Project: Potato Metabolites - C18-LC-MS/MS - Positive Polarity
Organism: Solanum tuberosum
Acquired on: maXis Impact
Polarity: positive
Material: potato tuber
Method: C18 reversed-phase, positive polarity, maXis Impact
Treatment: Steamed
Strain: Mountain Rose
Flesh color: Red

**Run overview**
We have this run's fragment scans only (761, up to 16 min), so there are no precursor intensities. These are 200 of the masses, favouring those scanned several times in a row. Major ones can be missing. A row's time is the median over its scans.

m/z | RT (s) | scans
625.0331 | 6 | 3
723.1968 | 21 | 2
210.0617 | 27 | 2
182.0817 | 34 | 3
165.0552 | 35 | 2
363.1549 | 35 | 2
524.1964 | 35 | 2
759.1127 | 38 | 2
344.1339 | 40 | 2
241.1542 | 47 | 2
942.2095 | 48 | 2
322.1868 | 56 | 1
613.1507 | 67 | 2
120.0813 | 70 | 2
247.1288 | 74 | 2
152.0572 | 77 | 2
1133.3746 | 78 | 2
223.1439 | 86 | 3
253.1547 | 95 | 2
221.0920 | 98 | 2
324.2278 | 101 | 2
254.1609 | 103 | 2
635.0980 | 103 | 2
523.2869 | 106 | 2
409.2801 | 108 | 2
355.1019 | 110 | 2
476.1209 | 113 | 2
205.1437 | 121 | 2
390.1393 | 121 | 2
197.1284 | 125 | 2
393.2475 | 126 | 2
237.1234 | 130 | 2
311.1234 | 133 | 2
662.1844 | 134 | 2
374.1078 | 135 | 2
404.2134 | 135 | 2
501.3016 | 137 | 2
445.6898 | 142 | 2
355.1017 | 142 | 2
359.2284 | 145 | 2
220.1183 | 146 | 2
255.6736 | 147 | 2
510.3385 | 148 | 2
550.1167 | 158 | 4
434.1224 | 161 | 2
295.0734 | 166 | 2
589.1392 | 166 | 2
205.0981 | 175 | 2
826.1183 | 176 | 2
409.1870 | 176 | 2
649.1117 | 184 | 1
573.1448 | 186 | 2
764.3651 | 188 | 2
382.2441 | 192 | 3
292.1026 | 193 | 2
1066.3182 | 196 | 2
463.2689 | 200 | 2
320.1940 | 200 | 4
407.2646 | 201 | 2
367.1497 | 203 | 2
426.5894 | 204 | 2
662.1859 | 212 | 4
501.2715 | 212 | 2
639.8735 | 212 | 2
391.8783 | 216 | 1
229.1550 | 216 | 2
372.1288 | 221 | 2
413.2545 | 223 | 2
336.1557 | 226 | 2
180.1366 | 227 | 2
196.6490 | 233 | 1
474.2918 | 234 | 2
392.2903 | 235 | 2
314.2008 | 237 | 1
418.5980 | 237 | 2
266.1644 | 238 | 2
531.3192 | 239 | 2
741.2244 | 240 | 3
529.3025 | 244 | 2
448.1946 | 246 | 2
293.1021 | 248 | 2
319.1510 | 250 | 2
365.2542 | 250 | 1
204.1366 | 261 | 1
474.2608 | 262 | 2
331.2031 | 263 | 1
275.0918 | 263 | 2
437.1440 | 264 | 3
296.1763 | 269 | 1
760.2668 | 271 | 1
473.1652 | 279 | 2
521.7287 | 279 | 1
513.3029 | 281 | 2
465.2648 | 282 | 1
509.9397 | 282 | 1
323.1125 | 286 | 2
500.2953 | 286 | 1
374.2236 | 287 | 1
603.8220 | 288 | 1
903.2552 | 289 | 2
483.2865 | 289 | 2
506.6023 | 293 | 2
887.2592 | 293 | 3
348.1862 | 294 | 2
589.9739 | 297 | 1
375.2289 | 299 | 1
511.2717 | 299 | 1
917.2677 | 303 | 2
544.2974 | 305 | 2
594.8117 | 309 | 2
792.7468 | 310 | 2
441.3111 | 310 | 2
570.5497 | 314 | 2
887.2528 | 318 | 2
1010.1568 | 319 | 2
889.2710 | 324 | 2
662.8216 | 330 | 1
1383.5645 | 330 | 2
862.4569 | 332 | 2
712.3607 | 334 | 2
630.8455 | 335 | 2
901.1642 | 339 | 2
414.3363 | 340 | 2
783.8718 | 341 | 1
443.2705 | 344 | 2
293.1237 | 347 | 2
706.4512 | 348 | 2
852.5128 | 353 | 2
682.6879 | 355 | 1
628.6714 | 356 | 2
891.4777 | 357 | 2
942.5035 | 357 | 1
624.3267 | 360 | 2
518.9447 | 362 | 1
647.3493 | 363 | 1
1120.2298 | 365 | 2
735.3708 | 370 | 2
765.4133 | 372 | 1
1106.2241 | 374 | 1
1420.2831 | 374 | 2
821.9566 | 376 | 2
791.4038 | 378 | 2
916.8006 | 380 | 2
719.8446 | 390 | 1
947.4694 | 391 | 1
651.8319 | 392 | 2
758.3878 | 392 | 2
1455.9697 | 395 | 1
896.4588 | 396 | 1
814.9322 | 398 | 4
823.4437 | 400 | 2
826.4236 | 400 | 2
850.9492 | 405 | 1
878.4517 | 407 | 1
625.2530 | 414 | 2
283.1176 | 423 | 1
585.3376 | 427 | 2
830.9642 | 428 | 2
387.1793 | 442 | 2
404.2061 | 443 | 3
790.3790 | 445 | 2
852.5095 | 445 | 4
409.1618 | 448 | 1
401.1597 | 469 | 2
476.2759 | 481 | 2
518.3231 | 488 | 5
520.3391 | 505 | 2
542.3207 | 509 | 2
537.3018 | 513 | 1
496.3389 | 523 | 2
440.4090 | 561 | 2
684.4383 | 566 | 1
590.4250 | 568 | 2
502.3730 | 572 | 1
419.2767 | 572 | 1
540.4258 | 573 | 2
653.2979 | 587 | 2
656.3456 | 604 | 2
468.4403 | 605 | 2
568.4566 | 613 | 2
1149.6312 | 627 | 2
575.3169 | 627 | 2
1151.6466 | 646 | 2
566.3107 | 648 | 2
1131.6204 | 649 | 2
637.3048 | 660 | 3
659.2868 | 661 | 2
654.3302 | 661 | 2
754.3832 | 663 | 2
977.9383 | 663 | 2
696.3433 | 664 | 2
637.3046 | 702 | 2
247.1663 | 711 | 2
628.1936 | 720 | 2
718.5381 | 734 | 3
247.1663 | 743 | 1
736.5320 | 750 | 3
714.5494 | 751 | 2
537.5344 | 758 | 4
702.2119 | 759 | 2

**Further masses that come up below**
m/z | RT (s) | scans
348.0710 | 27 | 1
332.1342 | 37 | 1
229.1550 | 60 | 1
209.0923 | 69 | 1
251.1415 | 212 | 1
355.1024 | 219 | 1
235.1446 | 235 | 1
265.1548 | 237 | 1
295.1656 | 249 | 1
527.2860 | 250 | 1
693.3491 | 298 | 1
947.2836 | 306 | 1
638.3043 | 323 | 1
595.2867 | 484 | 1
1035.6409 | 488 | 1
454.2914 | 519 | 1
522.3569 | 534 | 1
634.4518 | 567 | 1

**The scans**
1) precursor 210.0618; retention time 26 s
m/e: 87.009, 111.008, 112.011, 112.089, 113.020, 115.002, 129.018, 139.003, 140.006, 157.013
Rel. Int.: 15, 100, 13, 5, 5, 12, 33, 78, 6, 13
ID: Likely Citric acid, O=C(O)CC(O)(CC(=O)O)C(=O)O (C6H8O7, [M+NH4]+). Estimated probability 0.78.
Assigned peaks: m/z 157.013 C6H5O5+ (2 H2O + NH3 lost); m/z 129.018 C5H5O4+; m/z 115.002 C4H3O4+; m/z 111.008 C5H3O3+; m/z 87.009 C3H3O3+
Possible structures for C6H8O7 [M+NH4]+ (probability): Citric acid, O=C(O)CC(O)(CC(=O)O)C(=O)O (78%); other (22%)

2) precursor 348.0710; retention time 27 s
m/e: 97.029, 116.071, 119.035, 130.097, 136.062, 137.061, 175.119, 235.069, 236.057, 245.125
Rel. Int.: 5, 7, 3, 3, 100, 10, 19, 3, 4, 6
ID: adenosine 5'-monophosphate, Nc1ncnc2c1ncn2C1OC(COP(=O)(O)O)C(O)C1O or a close isomer (C10H14N5O7P, [M+H]+). Estimated probability 0.93.
Assigned peaks: m/z 116.071 C5H10NO2+; m/z 97.029 C5H5O2+
Possible structures for C10H14N5O7P [M+H]+ (probability): adenosine 5'-monophosphate, Nc1ncnc2c1ncn2C1OC(COP(=O)(O)O)C(O)C1O (48%); 2'-Adenylic acid, Nc1ncnc2c1ncn2C1OC(CO)C(O)C1OP(=O)(O)O (6%); 3'-AMP, Nc1ncnc2c1ncn2C1OC(CO)C(OP(=O)(O)O)C1O (4%); 7-(5-O-phosphono-ribofuranosyl)-7H-purin-2-amine, N=c1nc2ncn(C3OC(COP(=O)(O)O)C(O)C3O)c2c[nH]1 (3%); Nc1ncnc2c1ncn2C1OC(CO)C2OP(O)(O)(O)OC21 (3%); other (36%)

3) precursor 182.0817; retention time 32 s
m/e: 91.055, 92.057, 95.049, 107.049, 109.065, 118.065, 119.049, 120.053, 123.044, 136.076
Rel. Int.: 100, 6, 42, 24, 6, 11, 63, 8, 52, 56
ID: Putatively Tyrosine (C9H11NO3, [M+H]+): c1(CC(N)C(=O)O)ccc(O)cc1 Regioisomers cannot be ruled out by MS2.
Assigned peaks: m/z 136.076 C8H10NO+ tyrosine immonium; m/z 123.044 C7H7O2+ (C2H5NO lost); m/z 119.049 C8H7O+ (CH5NO2 lost); m/z 107.049 C7H7O+ hydroxybenzyl; m/z 95.049 C6H7O+ (C3H5NO2 lost); m/z 91.055 C7H7+ benzyl/tropylium

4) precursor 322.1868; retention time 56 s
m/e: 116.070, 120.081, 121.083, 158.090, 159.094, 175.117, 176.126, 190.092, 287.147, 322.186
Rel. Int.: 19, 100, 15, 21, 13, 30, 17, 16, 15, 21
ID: Tentatively N=C(N)NCCCC(NC(=O)C(N)Cc1ccccc1)C(=O)O or a related isomer (C15H23N5O3, [M+H]+). Estimated probability 0.58.
Assigned peaks: m/z 322.186 precursor; m/z 120.081 C8H10N+; m/z 116.070 C5H10NO2+
Possible structures for C15H23N5O3 [M+H]+ (probability): N=C(N)NCCCC(NC(=O)C(N)Cc1ccccc1)C(=O)O (38%); other (62%)

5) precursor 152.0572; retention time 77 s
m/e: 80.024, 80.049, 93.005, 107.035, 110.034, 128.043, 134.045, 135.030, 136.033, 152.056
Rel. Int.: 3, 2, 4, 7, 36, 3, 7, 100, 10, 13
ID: Putatively guanine (C5H5N5O, [M+H]+): Nc1nc(=O)c2[nH]cnc2[nH]1 Could also be Isoguanine (Nc1nc(=O)[nH]c2nc[nH]c12).
Assigned peaks: m/z 152.056 precursor; m/z 135.030 C5H3N4O+ (NH3 lost)

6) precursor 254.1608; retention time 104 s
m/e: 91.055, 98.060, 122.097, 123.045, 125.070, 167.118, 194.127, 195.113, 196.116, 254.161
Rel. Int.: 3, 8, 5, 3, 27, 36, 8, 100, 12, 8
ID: Tentatively Verpacamide A, NC(N)=NCCCC1NC(=O)C2CCCN2C1=O or a related isomer (C11H19N5O2, [M+H]+). Estimated probability 0.66.
Assigned peaks: m/z 254.161 precursor; m/z 195.113 C10H15N2O2+ (CH5N3 lost); m/z 167.118 C9H15N2O+ (C2H5N3O lost); m/z 125.070 C6H9N2O+; m/z 122.097 C8H12N+; m/z 98.060 C5H8NO+

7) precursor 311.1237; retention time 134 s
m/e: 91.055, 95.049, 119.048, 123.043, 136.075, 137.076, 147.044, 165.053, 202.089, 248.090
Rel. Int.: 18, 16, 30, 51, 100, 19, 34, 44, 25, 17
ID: Likely Glutamyltyrosine, NC(CCC(=O)NC(Cc1ccc(O)cc1)C(=O)O)C(=O)O (C14H18N2O6, [M+H]+). Estimated probability 0.80.
Assigned peaks: m/z 248.090 C13H14NO4+ (CH5NO2 lost); m/z 165.053 C9H9O3+; m/z 147.044 C9H7O2+; m/z 136.075 C8H10NO+ tyrosine immonium; m/z 119.048 C8H7O+; m/z 95.049 C6H7O+; m/z 91.055 C7H7+ benzyl/tropylium
Possible structures for C14H18N2O6 [M+H]+ (probability): Glutamyltyrosine, NC(CCC(=O)NC(Cc1ccc(O)cc1)C(=O)O)C(=O)O (80%); other (20%)

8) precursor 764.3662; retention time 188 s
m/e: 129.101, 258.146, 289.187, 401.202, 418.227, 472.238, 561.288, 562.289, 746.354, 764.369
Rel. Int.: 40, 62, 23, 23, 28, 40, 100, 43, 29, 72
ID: Tentatively CC(=O)NC1C(O)OC(CO)C(O)C1OC(C)C(=O)NC(C)C(=O)NC(CCC(=O)NC(CCCCN)C(=O)NC(C)C(=O)NC(C)C(=O)O)C(=O)O or a related isomer (C31H53N7O15, [M+H]+). Estimated probability 0.60. Class: Polypeptides.
Assigned peaks: m/z 764.369 precursor; m/z 746.354 C31H52N7O14+ (H2O lost); m/z 561.288 C23H41N6O10+; m/z 289.187 C12H25N4O4+

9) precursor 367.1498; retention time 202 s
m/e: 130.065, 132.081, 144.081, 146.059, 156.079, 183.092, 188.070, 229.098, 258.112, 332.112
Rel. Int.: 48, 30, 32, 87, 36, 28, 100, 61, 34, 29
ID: [M+H]+ of C17H22N2O7. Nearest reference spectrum 1-beta-D-Glucopyranosyl-L-tryptophan, NC(Cc1cn(C2OC(CO)C(O)C(O)C2O)c2ccccc12)C(=O)O; the fit is partial, so an isomer is as likely.
Assigned peaks: m/z 332.112 C17H18NO6+ (H2O + NH3 lost); m/z 258.112 C15H16NO3+; m/z 229.098 C13H13N2O2+; m/z 188.070 C11H10NO2+; m/z 183.092 C12H11N2+; m/z 146.059 C9H8NO+; m/z 144.081 C10H10N+; m/z 132.081 C9H10N+; m/z 130.065 C9H8N+

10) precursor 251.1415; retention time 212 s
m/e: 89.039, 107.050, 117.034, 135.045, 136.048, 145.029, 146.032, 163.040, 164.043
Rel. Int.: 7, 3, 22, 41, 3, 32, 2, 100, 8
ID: Likely Caffeoyl putrescin, NCCCCNC(=O)C=Cc1ccc(O)c(O)c1 (C13H18N2O3, [M+H]+).

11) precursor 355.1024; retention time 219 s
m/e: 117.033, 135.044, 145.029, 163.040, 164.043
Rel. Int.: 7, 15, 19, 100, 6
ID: Neutral formula C16H18O9 ([M+H]+); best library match Chlorogenic Acid, SMILES O=C(C=Cc1ccc(O)c(O)c1)OC1CC(O)(C(=O)O)CC(O)C1O. The spectrum does not separate it from Cryptochlorogenic acid (O=C(C=Cc1ccc(O)c(O)c1)OC1C(O)CC(O)(C(=O)O)CC1O).
Assigned peaks: m/z 163.040 C9H7O3+; m/z 145.029 C9H5O2+; m/z 135.044 C8H7O2+; m/z 117.033 C8H5O+

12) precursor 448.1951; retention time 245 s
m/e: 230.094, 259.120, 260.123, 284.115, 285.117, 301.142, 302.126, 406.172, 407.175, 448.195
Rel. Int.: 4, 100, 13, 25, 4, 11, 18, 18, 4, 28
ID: [M+H]+ of C19H25N7O6; best candidate, uncertain: NC1=NC2NCC(CNc3ccc(C(=O)NC(CCC(=O)O)C(=O)O)cc3)NC2C(=O)N1. Estimated probability 0.59.
Assigned peaks: m/z 448.195 precursor; m/z 406.172 C18H24N5O6+ (CH2N2 lost); m/z 302.126 C14H16N5O3+
Possible structures for C19H25N7O6 [M+H]+ (probability): NC1=NC2NCC(CNc3ccc(C(=O)NC(CCC(=O)O)C(=O)O)cc3)NC2C(=O)N1 (59%); other (41%)

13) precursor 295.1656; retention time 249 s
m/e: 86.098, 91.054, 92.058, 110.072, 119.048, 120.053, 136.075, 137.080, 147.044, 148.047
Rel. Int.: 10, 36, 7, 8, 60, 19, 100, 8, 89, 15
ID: Tentatively H-Tyr-Leu-OH, CC(C)CC(NC(=O)C(N)Cc1ccc(O)cc1)C(=O)O or a related isomer (C15H22N2O4, [M+H]+). Estimated probability 0.56. Class: Carboxylic acids and derivatives.
Assigned peaks: m/z 147.044 C9H7O2+; m/z 136.075 C8H10NO+; m/z 119.048 C8H7O+; m/z 91.054 C7H7+
Possible structures for C15H22N2O4 [M+H]+ (probability): H-Tyr-Leu-OH, CC(C)CC(NC(=O)C(N)Cc1ccc(O)cc1)C(=O)O (7%); H-Tyr-Ile-OH, CCC(C)C(NC(=O)C(N)Cc1ccc(O)cc1)C(=O)O (7%); other (86%)

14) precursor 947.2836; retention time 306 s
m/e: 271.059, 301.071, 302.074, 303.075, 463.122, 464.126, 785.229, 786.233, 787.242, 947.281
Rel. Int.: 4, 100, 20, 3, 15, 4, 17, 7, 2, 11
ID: Tentatively COc1cc(C=CC(=O)OC2C(C)OC(OCC3OC(Oc4cc5c(OC6OC(CO)C(O)C(O)C6O)cc(O)cc5[o+]c4-c4ccc(O)c(OC)c4)C(O)C(O)C3O)C(O)C2O)ccc1O or a related isomer (C44H51O23, [M]+). Estimated probability 0.53.
Assigned peaks: m/z 947.281 precursor; m/z 785.229 C38H41O18+; m/z 463.122 C22H23O11+; m/z 301.071 C16H13O6+
Possible structures for C44H51O23 [M]+ (probability): COc1cc(C=CC(=O)OC2C(C)OC(OCC3OC(Oc4cc5c(OC6OC(CO)C(O)C(O)C6O)cc(O)cc5[o+]c4-c4ccc(O)c(OC)c4)C(O)C(O)C3O)C(O)C2O)ccc1O (16%); other (84%)

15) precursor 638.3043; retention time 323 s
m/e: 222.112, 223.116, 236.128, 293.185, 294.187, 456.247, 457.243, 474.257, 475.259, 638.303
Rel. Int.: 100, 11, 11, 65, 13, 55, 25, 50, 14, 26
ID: [M+H]+ of C34H43N3O9; best candidate, uncertain: O=C(CCc1ccc(O)c(O)c1)NCCCCN(CCCNC(=O)CCc1ccc(O)c(O)c1)C(=O)CCc1ccc(O)c(O)c1. Estimated probability 0.52.
Assigned peaks: m/z 638.303 precursor; m/z 457.243 C23H37O9+; m/z 456.247 C25H34N3O5+; m/z 293.185 C16H25N2O3+; m/z 236.128 C13H18NO3+; m/z 222.112 C12H16NO3+
Possible structures for C34H43N3O9 [M+H]+ (probability): O=C(CCc1ccc(O)c(O)c1)NCCCCN(CCCNC(=O)CCc1ccc(O)c(O)c1)C(=O)CCc1ccc(O)c(O)c1 (52%); O=C(CCc1ccc(O)c(O)c1)NCCCNCCCCN(C(=O)CCc1ccc(O)c(O)c1)C(=O)CCc1ccc(O)c(O)c1 (in silico) (3%); other (45%)

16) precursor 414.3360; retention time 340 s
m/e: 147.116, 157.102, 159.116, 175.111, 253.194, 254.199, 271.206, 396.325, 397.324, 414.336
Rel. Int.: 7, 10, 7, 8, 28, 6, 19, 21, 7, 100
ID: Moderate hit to Solasodine, CC1CCC2(NC1)OC1CC3C4CC=C5CC(O)CCC5(C)C4CCC3(C)C1C2C; C27H43NO2 as [M+H]+. The formula is firmer than the structure.
Assigned peaks: m/z 414.336 precursor; m/z 396.325 C27H42NO+ (H2O lost); m/z 271.206 C19H27O+; m/z 253.194 C19H25+; m/z 175.111 C12H15O+; m/z 159.116 C12H15+; m/z 157.102 C12H13+; m/z 147.116 C11H15+

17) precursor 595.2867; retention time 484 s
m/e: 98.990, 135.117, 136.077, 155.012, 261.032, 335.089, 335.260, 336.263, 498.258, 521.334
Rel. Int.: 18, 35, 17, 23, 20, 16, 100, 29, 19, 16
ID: A weak lead: LPI 18:3, C27H47O12P, [M+H]+. A better scan would help confirm this. Estimated probability 0.67.
Assigned peaks: m/z 335.260 C21H35O3+; m/z 335.089 C13H20O8P+; m/z 135.117 C10H15+

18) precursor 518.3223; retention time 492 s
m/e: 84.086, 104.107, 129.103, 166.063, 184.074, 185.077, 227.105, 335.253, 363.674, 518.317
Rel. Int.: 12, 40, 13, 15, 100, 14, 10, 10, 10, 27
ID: LPC 18:3, C26H48NO7P, [M+H]+; lysophosphatidylcholine by its class-specific fragments.
Assigned peaks: m/z 184.074 C5H15NO4P+; m/z 166.063 C5H13NO3P+; m/z 104.107 C5H14NO+

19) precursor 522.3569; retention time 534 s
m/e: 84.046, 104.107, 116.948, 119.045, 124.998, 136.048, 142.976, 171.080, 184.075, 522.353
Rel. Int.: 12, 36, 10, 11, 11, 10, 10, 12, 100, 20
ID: Level 3: LPC 18:1 | C26H52NO7P | [M+H]+.
Assigned peaks: m/z 522.353 precursor; m/z 184.075 C12H10NO+; m/z 171.080 C12H11O+; m/z 142.976 C4H2NO3P+•; m/z 104.107 C5H14NO+; m/z 84.046 C4H6NO+

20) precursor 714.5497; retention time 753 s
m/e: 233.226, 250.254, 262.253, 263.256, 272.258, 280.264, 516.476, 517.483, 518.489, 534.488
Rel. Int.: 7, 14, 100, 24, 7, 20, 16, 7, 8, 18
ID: A weak lead: HexCer 34:2;O3, C40H75NO9, [M+H]+. Estimated probability 0.52.
Assigned peaks: m/z 534.488 C34H64NO3+; m/z 517.483 C31H65O5+; m/z 516.476 C34H62NO2+; m/z 280.264 C18H34NO+; m/z 272.258 C16H34NO2+; m/z 262.253 C18H32N+; m/z 250.254 C17H32N+; m/z 233.226 C17H29+

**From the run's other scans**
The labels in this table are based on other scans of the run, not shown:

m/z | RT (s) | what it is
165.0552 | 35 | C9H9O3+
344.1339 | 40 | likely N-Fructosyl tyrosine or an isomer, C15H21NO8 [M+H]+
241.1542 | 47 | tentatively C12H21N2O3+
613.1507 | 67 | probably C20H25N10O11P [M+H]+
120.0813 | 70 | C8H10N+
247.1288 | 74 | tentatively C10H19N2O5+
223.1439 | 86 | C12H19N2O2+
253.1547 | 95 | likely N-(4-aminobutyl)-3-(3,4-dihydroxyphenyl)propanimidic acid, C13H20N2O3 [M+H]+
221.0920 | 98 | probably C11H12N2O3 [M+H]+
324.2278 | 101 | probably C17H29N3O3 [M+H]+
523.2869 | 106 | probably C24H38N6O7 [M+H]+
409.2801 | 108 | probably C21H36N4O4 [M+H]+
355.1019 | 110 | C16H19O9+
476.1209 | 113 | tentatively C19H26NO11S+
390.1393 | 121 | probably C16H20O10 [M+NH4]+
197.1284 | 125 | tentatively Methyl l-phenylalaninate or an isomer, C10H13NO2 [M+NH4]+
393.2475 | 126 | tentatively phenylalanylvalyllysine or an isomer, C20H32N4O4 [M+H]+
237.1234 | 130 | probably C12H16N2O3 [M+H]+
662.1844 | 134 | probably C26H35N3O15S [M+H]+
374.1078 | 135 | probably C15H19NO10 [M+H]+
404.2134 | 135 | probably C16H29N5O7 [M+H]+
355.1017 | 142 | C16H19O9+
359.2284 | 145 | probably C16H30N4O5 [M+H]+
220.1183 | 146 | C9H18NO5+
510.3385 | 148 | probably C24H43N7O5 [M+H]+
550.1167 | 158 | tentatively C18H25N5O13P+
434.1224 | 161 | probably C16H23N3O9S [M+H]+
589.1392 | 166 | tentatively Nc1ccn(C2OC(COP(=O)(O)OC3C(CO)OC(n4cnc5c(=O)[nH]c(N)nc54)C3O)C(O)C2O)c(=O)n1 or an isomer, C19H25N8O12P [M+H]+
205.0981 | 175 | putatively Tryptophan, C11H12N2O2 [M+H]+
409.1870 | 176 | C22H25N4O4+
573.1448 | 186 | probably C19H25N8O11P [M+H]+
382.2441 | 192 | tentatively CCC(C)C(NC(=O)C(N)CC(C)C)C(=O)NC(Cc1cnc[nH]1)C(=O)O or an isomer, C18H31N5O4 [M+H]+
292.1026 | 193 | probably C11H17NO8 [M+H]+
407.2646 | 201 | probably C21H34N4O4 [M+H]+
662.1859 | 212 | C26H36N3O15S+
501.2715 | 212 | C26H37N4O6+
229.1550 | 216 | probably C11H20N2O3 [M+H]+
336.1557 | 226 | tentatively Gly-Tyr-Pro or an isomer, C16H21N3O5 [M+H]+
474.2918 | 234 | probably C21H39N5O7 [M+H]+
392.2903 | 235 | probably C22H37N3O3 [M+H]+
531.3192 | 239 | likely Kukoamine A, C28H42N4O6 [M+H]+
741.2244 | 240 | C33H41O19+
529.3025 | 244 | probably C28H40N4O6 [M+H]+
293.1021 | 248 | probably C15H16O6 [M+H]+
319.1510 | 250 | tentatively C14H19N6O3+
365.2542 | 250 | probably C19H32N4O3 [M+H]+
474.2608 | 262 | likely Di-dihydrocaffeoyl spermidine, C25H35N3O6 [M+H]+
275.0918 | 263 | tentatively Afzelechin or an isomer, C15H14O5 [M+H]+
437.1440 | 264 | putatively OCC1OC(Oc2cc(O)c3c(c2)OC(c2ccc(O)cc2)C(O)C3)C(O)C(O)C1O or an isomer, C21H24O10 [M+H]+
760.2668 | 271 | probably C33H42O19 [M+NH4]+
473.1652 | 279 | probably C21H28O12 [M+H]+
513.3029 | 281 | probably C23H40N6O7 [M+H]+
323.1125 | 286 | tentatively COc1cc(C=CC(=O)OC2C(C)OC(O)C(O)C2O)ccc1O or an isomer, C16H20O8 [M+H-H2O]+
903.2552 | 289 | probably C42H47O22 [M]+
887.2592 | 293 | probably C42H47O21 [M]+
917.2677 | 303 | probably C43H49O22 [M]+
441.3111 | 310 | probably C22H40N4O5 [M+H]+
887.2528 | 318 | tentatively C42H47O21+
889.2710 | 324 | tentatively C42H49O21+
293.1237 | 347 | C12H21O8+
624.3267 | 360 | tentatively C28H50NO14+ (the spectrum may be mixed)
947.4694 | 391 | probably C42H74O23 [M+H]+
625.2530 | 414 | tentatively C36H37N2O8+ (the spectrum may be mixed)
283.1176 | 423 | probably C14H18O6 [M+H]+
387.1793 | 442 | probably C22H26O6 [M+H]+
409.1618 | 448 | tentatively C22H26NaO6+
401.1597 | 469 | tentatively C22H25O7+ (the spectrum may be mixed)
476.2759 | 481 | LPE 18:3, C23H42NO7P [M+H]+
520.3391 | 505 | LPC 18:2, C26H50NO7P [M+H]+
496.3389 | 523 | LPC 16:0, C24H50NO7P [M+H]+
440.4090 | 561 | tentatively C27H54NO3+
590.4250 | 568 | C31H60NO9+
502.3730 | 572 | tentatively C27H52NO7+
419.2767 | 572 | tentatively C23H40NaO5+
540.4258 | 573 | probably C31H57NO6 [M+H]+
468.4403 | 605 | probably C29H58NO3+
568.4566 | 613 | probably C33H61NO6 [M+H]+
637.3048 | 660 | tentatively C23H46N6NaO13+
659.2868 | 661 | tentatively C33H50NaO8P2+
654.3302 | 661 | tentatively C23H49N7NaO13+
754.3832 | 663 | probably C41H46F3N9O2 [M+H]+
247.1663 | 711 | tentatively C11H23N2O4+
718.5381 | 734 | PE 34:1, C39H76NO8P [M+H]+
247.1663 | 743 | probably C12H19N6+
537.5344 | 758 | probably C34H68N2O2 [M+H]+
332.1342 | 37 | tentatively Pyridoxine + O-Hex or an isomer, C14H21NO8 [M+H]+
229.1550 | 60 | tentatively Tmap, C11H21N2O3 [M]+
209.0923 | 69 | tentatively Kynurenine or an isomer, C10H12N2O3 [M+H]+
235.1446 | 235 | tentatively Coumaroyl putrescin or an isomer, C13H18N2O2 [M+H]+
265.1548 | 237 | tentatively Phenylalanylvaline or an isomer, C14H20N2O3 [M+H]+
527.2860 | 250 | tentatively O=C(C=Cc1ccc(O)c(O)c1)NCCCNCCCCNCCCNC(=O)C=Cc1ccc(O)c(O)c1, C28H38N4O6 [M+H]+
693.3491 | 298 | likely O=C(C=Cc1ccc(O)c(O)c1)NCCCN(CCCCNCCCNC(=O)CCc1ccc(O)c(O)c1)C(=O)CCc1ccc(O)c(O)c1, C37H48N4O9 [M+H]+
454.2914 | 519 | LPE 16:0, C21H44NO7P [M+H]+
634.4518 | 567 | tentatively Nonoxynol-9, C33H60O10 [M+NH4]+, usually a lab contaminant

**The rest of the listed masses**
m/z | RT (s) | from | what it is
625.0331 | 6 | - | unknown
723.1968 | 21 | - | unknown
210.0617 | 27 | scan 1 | likely Citric acid, C6H8O7 [M+NH4]+
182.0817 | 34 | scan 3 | putatively Tyrosine, C9H11NO3 [M+H]+
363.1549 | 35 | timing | probably [2M+H]+ of the molecule that gives 182.0817 (putatively Tyrosine)
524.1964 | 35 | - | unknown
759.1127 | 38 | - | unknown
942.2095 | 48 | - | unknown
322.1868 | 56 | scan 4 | tentatively N=C(N)NCCCC(NC(=O)C(N)Cc1ccccc1)C(=O)O or an isomer, C15H23N5O3 [M+H]+
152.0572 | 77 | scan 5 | putatively guanine or an isomer, C5H5N5O [M+H]+
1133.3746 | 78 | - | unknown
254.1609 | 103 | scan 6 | tentatively Verpacamide A or an isomer, C11H19N5O2 [M+H]+
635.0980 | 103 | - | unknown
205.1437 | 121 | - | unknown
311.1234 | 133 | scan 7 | likely Glutamyltyrosine, C14H18N2O6 [M+H]+
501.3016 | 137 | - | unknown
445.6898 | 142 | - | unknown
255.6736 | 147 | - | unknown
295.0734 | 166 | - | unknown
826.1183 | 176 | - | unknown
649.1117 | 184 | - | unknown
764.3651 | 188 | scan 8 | tentatively CC(=O)NC1C(O)OC(CO)C(O)C1OC(C)C(=O)NC(C)C(=O)NC(CCC(=O)NC(CCCCN)C(=O)NC(C)C(=O)NC(C)C(=O)O)C(=O)O or an isomer, C31H53N7O15 [M+H]+
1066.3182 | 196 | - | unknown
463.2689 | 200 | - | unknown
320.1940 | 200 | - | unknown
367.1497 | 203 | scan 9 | tentatively 1-beta-D-Glucopyranosyl-L-tryptophan or an isomer, C17H22N2O7 [M+H]+
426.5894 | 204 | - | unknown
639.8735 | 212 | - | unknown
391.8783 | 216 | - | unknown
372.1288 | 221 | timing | probably [M+NH4]+ of the molecule that gives 355.1024 (putatively Chlorogenic Acid or an isomer)
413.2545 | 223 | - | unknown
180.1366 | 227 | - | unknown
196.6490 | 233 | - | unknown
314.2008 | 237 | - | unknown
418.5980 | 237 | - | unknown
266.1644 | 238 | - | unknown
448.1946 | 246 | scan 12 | tentatively NC1=NC2NCC(CNc3ccc(C(=O)NC(CCC(=O)O)C(=O)O)cc3)NC2C(=O)N1, C19H25N7O6 [M+H]+
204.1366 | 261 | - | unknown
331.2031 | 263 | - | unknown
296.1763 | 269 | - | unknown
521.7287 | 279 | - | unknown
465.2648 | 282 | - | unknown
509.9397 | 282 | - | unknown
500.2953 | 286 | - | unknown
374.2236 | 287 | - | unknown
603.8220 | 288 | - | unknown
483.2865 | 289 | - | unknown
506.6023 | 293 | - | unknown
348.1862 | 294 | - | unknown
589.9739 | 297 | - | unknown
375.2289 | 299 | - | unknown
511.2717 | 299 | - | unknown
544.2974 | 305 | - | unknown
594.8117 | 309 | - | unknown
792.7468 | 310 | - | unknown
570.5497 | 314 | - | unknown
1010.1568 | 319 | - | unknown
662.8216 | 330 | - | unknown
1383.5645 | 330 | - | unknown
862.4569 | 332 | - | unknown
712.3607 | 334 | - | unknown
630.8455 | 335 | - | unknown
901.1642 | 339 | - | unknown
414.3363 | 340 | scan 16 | tentatively Solasodine or an isomer, C27H43NO2 [M+H]+
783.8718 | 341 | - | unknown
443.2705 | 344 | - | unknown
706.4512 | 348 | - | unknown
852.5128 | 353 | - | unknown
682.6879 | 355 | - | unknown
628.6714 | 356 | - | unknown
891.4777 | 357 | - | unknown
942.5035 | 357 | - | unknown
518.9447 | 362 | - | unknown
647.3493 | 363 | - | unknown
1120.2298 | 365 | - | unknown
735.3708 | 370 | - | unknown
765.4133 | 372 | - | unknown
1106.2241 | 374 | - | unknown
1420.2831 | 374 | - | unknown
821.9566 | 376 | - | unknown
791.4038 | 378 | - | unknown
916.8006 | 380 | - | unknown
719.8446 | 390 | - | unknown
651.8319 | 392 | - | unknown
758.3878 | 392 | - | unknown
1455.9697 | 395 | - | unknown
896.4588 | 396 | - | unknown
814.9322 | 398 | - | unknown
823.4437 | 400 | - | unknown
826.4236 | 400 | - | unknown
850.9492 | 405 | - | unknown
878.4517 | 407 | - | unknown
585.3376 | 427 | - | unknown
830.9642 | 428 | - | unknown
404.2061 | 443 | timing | probably [M+NH4]+ of the molecule that gives 387.1793 (C22H26O6)
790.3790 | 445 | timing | probably [2M+NH4]+ of the molecule that gives 387.1793 (C22H26O6)
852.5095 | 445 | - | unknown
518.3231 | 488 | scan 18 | LPC 18:3, C26H48NO7P [M+H]+
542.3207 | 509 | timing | probably [M+Na]+ of the molecule that gives 520.3391 (LPC 18:2)
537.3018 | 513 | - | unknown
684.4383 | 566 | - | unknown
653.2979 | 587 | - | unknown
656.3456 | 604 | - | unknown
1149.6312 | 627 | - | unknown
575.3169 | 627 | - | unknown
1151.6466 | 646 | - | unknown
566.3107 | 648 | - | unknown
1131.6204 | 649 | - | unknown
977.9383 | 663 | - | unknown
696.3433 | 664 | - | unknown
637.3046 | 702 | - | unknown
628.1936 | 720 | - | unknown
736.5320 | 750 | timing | probably [M+Na]+ of the molecule that gives 714.5494 (tentatively HexCer 34:2;O3)
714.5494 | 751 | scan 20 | tentatively HexCer 34:2;O3, C40H75NO9 [M+H]+
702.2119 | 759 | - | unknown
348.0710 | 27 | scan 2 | adenosine 5'-monophosphate or an isomer, C10H14N5O7P [M+H]+
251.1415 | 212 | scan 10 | likely Caffeoyl putrescin, C13H18N2O3 [M+H]+
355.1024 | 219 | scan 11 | putatively Chlorogenic Acid or an isomer, C16H18O9 [M+H]+
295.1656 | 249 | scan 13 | tentatively H-Tyr-Leu-OH or an isomer, C15H22N2O4 [M+H]+
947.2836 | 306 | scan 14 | tentatively COc1cc(C=CC(=O)OC2C(C)OC(OCC3OC(Oc4cc5c(OC6OC(CO)C(O)C(O)C6O)cc(O)cc5[o+]c4-c4ccc(O)c(OC)c4)C(O)C(O)C3O)C(O)C2O)ccc1O or an isomer, C44H51O23 [M]+
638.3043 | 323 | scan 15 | tentatively O=C(CCc1ccc(O)c(O)c1)NCCCCN(CCCNC(=O)CCc1ccc(O)c(O)c1)C(=O)CCc1ccc(O)c(O)c1, C34H43N3O9 [M+H]+
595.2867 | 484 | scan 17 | tentatively LPI 18:3, C27H47O12P [M+H]+
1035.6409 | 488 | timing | probably [2M+H]+ of the molecule that gives 518.3231 (LPC 18:3)
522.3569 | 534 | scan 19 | LPC 18:1, C26H52NO7P [M+H]+

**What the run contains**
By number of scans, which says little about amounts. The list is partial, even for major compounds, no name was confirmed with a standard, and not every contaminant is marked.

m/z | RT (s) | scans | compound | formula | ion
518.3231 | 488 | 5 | LPC 18:3 | C26H48NO7P | [M+H]+
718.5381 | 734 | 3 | PE 34:1 | C39H76NO8P | [M+H]+
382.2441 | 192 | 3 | tentatively CCC(C)C(NC(=O)C(N)CC(C)C)C(=O)NC(Cc1cnc[nH]1)C(=O)O or an isomer | C18H31N5O4 | [M+H]+
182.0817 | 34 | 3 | putatively Tyrosine | C9H11NO3 | [M+H]+
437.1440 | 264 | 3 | putatively OCC1OC(Oc2cc(O)c3c(c2)OC(c2ccc(O)cc2)C(O)C3)C(O)C(O)C1O or an isomer | C21H24O10 | [M+H]+
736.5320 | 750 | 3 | tentatively HexCer 34:2;O3 | C40H75NO9 | probably [M+Na]+
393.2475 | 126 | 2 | tentatively phenylalanylvalyllysine or an isomer | C20H32N4O4 | [M+H]+
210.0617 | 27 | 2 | likely Citric acid | C6H8O7 | [M+NH4]+
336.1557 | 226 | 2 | tentatively Gly-Tyr-Pro or an isomer | C16H21N3O5 | [M+H]+
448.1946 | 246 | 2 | tentatively NC1=NC2NCC(CNc3ccc(C(=O)NC(CCC(=O)O)C(=O)O)cc3)NC2C(=O)N1 | C19H25N7O6 | [M+H]+
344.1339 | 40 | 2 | likely N-Fructosyl tyrosine or an isomer | C15H21NO8 | [M+H]+
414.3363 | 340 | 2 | tentatively Solasodine or an isomer | C27H43NO2 | [M+H]+
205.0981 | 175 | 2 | putatively Tryptophan | C11H12N2O2 | [M+H]+
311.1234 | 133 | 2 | likely Glutamyltyrosine | C14H18N2O6 | [M+H]+
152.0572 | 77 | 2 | putatively guanine or an isomer | C5H5N5O | [M+H]+
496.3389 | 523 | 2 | LPC 16:0 | C24H50NO7P | [M+H]+
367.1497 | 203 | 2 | tentatively 1-beta-D-Glucopyranosyl-L-tryptophan or an isomer | C17H22N2O7 | [M+H]+
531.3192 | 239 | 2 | likely Kukoamine A | C28H42N4O6 | [M+H]+
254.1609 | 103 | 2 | tentatively Verpacamide A or an isomer | C11H19N5O2 | [M+H]+
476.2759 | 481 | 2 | LPE 18:3 | C23H42NO7P | [M+H]+
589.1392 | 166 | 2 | tentatively Nc1ccn(C2OC(COP(=O)(O)OC3C(CO)OC(n4cnc5c(=O)[nH]c(N)nc54)C3O)C(O)C2O)c(=O)n1 or an isomer | C19H25N8O12P | [M+H]+
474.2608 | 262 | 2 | likely Di-dihydrocaffeoyl spermidine | C25H35N3O6 | [M+H]+
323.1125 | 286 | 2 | tentatively COc1cc(C=CC(=O)OC2C(C)OC(O)C(O)C2O)ccc1O or an isomer | C16H20O8 | [M+H-H2O]+
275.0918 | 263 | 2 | tentatively Afzelechin or an isomer | C15H14O5 | [M+H]+
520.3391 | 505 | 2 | LPC 18:2 | C26H50NO7P | [M+H]+
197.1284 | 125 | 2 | tentatively Methyl l-phenylalaninate or an isomer | C10H13NO2 | [M+NH4]+
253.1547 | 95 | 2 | likely N-(4-aminobutyl)-3-(3,4-dihydroxyphenyl)propanimidic acid | C13H20N2O3 | [M+H]+
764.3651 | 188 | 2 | tentatively CC(=O)NC1C(O)OC(CO)C(O)C1OC(C)C(=O)NC(C)C(=O)NC(CCC(=O)NC(CCCCN)C(=O)NC(C)C(=O)NC(C)C(=O)O)C(=O)O or an isomer | C31H53N7O15 | [M+H]+
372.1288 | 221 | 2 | putatively Chlorogenic Acid or an isomer | C16H18O9 | probably [M+NH4]+
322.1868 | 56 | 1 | tentatively N=C(N)NCCCC(NC(=O)C(N)Cc1ccccc1)C(=O)O or an isomer | C15H23N5O3 | [M+H]+
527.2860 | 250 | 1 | tentatively O=C(C=Cc1ccc(O)c(O)c1)NCCCNCCCCNCCCNC(=O)C=Cc1ccc(O)c(O)c1 | C28H38N4O6 | [M+H]+
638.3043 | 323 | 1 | tentatively O=C(CCc1ccc(O)c(O)c1)NCCCCN(CCCNC(=O)CCc1ccc(O)c(O)c1)C(=O)CCc1ccc(O)c(O)c1 | C34H43N3O9 | [M+H]+
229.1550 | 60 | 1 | tentatively Tmap | C11H21N2O3 | [M]+
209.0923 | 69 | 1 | tentatively Kynurenine or an isomer | C10H12N2O3 | [M+H]+
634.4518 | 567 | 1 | tentatively Nonoxynol-9, usually a lab contaminant | C33H60O10 | [M+NH4]+
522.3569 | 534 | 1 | LPC 18:1 | C26H52NO7P | [M+H]+
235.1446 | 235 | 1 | tentatively Coumaroyl putrescin or an isomer | C13H18N2O2 | [M+H]+
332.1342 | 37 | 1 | tentatively Pyridoxine + O-Hex or an isomer | C14H21NO8 | [M+H]+
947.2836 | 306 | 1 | tentatively COc1cc(C=CC(=O)OC2C(C)OC(OCC3OC(Oc4cc5c(OC6OC(CO)C(O)C(O)C6O)cc(O)cc5[o+]c4-c4ccc(O)c(OC)c4)C(O)C(O)C3O)C(O)C2O)ccc1O or an isomer | C44H51O23 | [M]+
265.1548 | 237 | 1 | tentatively Phenylalanylvaline or an isomer | C14H20N2O3 | [M+H]+
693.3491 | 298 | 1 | likely O=C(C=Cc1ccc(O)c(O)c1)NCCCN(CCCCNCCCNC(=O)CCc1ccc(O)c(O)c1)C(=O)CCc1ccc(O)c(O)c1 | C37H48N4O9 | [M+H]+
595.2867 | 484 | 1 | tentatively LPI 18:3 | C27H47O12P | [M+H]+
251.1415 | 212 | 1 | likely Caffeoyl putrescin | C13H18N2O3 | [M+H]+
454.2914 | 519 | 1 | LPE 16:0 | C21H44NO7P | [M+H]+
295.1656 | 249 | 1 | tentatively H-Tyr-Leu-OH or an isomer | C15H22N2O4 | [M+H]+
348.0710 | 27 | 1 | adenosine 5'-monophosphate or an isomer | C10H14N5O7P | [M+H]+